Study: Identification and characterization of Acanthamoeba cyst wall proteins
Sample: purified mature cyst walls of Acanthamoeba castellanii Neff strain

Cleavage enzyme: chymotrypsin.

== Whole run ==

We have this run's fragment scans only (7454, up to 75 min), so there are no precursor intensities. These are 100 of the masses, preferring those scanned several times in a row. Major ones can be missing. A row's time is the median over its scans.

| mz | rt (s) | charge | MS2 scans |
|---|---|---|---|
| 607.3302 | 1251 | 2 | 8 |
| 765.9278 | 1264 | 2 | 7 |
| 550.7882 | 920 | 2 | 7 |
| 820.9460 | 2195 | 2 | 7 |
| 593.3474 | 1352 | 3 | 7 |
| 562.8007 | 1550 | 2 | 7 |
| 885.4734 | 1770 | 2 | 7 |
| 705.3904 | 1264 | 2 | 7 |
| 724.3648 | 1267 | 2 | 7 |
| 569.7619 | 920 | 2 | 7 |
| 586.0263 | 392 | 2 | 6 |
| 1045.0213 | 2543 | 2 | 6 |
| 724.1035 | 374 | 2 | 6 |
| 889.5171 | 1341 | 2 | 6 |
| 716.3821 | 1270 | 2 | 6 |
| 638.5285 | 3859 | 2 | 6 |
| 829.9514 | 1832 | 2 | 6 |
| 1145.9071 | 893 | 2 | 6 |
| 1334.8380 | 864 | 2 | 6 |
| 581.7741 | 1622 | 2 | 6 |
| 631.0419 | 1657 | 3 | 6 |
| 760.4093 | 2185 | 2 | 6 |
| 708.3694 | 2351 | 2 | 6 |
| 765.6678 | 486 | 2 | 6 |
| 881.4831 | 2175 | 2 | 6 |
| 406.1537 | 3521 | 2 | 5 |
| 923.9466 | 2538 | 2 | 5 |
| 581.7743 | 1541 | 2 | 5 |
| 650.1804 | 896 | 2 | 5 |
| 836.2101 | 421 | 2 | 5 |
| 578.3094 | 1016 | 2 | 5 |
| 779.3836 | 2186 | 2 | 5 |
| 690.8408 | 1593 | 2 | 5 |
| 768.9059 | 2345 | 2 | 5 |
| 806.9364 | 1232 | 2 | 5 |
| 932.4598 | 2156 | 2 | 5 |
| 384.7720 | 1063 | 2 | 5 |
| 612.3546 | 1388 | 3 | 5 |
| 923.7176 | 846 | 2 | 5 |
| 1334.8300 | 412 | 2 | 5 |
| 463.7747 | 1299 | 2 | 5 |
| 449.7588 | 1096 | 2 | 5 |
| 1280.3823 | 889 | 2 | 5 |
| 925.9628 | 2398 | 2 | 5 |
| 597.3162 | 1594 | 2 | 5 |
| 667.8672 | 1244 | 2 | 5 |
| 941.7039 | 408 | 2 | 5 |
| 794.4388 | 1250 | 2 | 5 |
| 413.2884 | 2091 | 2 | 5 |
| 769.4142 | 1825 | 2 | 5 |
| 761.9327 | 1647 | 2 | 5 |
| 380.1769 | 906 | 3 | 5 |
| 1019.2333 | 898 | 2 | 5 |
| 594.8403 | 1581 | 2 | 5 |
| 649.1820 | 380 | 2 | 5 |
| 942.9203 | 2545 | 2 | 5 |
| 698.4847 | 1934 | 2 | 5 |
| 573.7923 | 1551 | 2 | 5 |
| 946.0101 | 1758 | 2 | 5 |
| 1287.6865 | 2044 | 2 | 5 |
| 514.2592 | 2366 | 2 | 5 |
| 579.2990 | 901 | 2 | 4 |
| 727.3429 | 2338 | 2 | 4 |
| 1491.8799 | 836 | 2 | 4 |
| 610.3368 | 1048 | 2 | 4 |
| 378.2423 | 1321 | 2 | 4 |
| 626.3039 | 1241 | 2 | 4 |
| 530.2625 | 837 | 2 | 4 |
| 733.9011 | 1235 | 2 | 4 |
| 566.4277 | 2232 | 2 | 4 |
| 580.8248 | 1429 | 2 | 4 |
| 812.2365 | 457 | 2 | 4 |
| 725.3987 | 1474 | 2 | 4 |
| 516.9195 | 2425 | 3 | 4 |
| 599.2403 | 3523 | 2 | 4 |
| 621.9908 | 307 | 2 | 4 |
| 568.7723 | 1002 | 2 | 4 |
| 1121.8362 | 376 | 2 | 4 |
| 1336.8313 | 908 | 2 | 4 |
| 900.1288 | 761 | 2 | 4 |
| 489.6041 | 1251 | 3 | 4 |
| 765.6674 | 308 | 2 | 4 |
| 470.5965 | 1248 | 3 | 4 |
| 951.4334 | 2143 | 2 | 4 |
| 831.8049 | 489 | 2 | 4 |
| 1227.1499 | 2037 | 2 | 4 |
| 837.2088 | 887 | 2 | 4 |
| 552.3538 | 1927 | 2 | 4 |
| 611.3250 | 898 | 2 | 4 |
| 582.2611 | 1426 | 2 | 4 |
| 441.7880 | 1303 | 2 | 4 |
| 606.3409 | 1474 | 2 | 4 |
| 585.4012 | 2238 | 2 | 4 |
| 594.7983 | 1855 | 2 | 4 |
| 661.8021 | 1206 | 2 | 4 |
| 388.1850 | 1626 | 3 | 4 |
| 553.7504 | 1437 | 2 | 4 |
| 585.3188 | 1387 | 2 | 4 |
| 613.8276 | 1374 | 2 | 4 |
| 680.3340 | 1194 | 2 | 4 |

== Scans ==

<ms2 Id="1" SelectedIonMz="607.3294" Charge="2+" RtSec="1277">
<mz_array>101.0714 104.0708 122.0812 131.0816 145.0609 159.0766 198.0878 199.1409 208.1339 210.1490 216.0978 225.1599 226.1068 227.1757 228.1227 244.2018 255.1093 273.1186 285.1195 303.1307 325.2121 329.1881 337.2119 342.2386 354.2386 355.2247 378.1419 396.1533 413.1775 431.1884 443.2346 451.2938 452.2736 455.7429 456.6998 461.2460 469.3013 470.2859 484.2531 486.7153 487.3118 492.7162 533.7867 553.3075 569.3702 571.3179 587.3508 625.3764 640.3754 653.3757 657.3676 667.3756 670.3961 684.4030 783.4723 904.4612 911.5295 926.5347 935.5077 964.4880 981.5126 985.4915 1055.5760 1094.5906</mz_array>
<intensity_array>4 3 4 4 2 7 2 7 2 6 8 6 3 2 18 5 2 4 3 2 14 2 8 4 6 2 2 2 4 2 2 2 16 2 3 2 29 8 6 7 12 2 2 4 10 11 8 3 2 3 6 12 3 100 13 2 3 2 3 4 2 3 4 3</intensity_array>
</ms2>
Candidate sequences:
  SAGSQVPPTTRL [99%]
Source protein: Carbohydrate binding domain cbm49 protein (ACA1_245650, L8GK98)
Fragment ions:
  587.3508 y5+
  684.4030 y6+ +P
  783.4723 y7+ +V
  911.5295 y8+ +Q
  1055.5760 y10+ +GS
  159.0766 b2+ +SA
  216.0978 b3+ +G
  303.1307 b4+ +S
  431.1884 b5+ +Q
  667.3756 y6-NH3+
  198.0878 b3-H2O+
  285.1195 b4-H2O+
  413.1775 b5-H2O+
  131.0816 a2+
  255.1093 internal GSQ-H2O
  273.1186 internal GSQ
  553.3075 internal PPTTR
  101.0714 immonium Q

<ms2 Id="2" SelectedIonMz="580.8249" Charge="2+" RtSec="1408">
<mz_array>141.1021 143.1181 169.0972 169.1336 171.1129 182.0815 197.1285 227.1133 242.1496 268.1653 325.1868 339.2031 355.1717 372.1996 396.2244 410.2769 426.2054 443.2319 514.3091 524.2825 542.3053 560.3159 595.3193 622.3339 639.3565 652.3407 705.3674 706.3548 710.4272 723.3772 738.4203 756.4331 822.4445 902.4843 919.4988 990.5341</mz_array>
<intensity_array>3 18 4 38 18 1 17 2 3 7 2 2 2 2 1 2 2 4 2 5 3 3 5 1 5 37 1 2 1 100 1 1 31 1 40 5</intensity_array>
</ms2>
Candidate sequences:
  GLAPVAGASRVY [75%]
Fragment ions:
  182.0815 y1+ +Y
  524.2825 y4+ +SRV
  595.3193 y5+ +A
  652.3407 y6+ +G
  723.3772 y7+ +A
  822.4445 y8+ +V
  919.4988 y9+ +P
  990.5341 y10+ +A
  171.1129 b2+ +GL
  242.1496 b3+ +A
  339.2031 b4+ +P
  705.3674 y7-H2O+
  706.3548 y7-NH3+
  143.1181 a2+
  141.1021 internal AP-CO
  169.0972 internal AP
  169.1336 internal PV-CO
  197.1285 internal PV
  268.1653 internal APV
  325.1868 internal PVAG
  372.1996 internal GASR
  396.2244 internal PVAGA

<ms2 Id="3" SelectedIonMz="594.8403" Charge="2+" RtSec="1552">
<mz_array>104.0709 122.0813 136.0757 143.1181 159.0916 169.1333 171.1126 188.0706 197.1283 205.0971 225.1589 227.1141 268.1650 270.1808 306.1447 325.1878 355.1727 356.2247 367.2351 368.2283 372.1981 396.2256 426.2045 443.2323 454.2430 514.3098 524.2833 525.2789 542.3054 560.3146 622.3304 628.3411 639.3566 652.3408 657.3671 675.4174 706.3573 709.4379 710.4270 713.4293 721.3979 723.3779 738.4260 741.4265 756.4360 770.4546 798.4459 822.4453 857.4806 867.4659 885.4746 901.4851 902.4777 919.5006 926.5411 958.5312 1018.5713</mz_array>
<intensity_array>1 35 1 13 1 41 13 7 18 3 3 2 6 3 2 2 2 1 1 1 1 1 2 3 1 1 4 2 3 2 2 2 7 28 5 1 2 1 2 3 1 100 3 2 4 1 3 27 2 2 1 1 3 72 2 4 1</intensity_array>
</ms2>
Candidate sequences:
  GLVPVAGASRVY [75%]
Fragment ions:
  524.2833 y4+
  652.3408 y6+ +GA
  723.3779 y7+ +A
  822.4453 y8+ +V
  919.5006 y9+ +P
  1018.5713 y10+ +V
  171.1126 b2+ +GL
  270.1808 b3+ +V
  367.2351 b4+ +P
  706.3573 y7-NH3+
  901.4851 y9-H2O+
  902.4777 y9-NH3+
  143.1181 a2+
  169.1333 internal VP-CO
  197.1283 internal VP
  268.1650 internal PVA
  325.1878 internal PVAG
  372.1981 internal GASR
  396.2256 internal PVAGA
  136.0757 immonium Y

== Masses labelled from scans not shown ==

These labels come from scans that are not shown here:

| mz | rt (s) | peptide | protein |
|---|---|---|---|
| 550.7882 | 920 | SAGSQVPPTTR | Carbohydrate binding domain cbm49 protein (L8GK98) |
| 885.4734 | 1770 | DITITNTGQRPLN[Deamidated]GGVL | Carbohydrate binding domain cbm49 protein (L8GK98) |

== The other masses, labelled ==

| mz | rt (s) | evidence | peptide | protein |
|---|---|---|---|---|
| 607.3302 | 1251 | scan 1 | SAGSQVPPTTRL | Carbohydrate binding domain cbm49 protein (L8GK98) |
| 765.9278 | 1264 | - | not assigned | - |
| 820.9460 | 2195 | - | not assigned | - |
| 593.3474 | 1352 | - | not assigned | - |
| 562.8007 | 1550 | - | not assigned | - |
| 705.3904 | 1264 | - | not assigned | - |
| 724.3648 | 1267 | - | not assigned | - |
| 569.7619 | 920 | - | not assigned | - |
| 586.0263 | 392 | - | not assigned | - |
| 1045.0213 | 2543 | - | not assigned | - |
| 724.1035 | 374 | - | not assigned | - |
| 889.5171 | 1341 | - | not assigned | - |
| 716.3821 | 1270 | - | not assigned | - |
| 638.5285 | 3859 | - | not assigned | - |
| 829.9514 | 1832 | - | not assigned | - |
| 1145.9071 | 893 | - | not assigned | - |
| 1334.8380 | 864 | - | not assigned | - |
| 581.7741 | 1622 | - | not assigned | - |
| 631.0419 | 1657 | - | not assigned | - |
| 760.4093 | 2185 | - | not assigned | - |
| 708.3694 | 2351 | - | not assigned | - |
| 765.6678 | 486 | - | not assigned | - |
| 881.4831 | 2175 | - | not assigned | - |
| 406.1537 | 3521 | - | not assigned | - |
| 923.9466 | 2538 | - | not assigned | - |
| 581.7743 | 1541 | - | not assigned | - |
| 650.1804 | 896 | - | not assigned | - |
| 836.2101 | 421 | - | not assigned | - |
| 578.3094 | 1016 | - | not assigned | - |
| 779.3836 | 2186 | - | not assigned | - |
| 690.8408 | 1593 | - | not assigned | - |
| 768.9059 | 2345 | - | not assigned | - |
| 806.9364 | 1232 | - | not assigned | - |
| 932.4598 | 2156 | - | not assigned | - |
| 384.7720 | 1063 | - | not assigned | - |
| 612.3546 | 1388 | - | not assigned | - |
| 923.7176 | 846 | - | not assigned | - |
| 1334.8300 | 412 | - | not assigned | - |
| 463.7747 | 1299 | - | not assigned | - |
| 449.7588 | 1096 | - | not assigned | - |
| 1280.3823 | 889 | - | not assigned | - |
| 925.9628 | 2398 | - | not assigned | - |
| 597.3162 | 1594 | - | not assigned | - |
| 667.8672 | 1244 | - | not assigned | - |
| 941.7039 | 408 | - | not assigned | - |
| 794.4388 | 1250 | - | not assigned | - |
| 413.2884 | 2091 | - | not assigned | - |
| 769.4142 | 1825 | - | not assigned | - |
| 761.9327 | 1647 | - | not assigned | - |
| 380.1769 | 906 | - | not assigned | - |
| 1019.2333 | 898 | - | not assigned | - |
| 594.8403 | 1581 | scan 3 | GLVPVAGASRVY (uncertain) | - |
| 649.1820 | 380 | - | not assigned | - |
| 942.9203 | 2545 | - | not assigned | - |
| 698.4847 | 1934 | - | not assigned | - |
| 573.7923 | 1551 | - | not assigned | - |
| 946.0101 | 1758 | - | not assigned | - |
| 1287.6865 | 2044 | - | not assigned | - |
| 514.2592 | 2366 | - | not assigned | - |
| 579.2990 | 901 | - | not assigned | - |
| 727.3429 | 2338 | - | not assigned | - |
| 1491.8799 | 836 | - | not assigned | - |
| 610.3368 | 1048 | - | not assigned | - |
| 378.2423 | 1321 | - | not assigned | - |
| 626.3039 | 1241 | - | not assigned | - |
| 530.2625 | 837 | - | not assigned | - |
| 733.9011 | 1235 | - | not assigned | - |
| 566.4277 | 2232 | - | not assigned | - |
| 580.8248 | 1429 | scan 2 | GLAPVAGASRVY (uncertain) | - |
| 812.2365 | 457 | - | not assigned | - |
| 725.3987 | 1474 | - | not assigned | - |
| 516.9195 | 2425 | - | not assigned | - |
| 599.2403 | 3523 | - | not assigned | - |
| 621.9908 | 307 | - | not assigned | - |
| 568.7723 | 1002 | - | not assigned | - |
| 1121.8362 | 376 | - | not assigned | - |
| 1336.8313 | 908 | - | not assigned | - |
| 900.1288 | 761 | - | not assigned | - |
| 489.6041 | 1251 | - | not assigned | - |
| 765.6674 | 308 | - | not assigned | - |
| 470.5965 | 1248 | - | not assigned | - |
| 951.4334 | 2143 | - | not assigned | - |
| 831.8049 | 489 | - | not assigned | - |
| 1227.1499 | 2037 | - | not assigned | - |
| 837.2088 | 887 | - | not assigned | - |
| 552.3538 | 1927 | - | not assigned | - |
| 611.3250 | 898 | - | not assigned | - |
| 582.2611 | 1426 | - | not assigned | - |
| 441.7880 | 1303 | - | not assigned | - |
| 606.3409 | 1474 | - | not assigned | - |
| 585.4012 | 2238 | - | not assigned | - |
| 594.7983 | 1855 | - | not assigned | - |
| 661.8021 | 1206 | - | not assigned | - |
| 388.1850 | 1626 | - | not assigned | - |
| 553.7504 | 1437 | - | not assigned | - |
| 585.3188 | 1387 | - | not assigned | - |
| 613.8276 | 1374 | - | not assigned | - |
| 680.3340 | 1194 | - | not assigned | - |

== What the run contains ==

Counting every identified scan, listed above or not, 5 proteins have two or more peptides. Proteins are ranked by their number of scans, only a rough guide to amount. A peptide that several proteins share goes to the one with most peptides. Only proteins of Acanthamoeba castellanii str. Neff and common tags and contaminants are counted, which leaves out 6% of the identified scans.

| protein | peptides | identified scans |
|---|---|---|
| Carbohydrate binding domain cbm49 protein (ACA1_245650, L8GK98) | 32 | 134 |
| Carbohydrate binding domain cbm49 protein (ACA1_377670, L8GSU2) | 16 | 23 |
| Chymotrypsinogen A (P00766, Bos taurus), a common contaminant | 12 | 22 |
| Keratin, type I cytoskeletal 10 (KRT10, P13645, Homo sapiens), a common contaminant | 2 | 2 |
| Choice-of-anchor A domain-containing protein (ACA1_164810, L8GRM4) | 2 | 2 |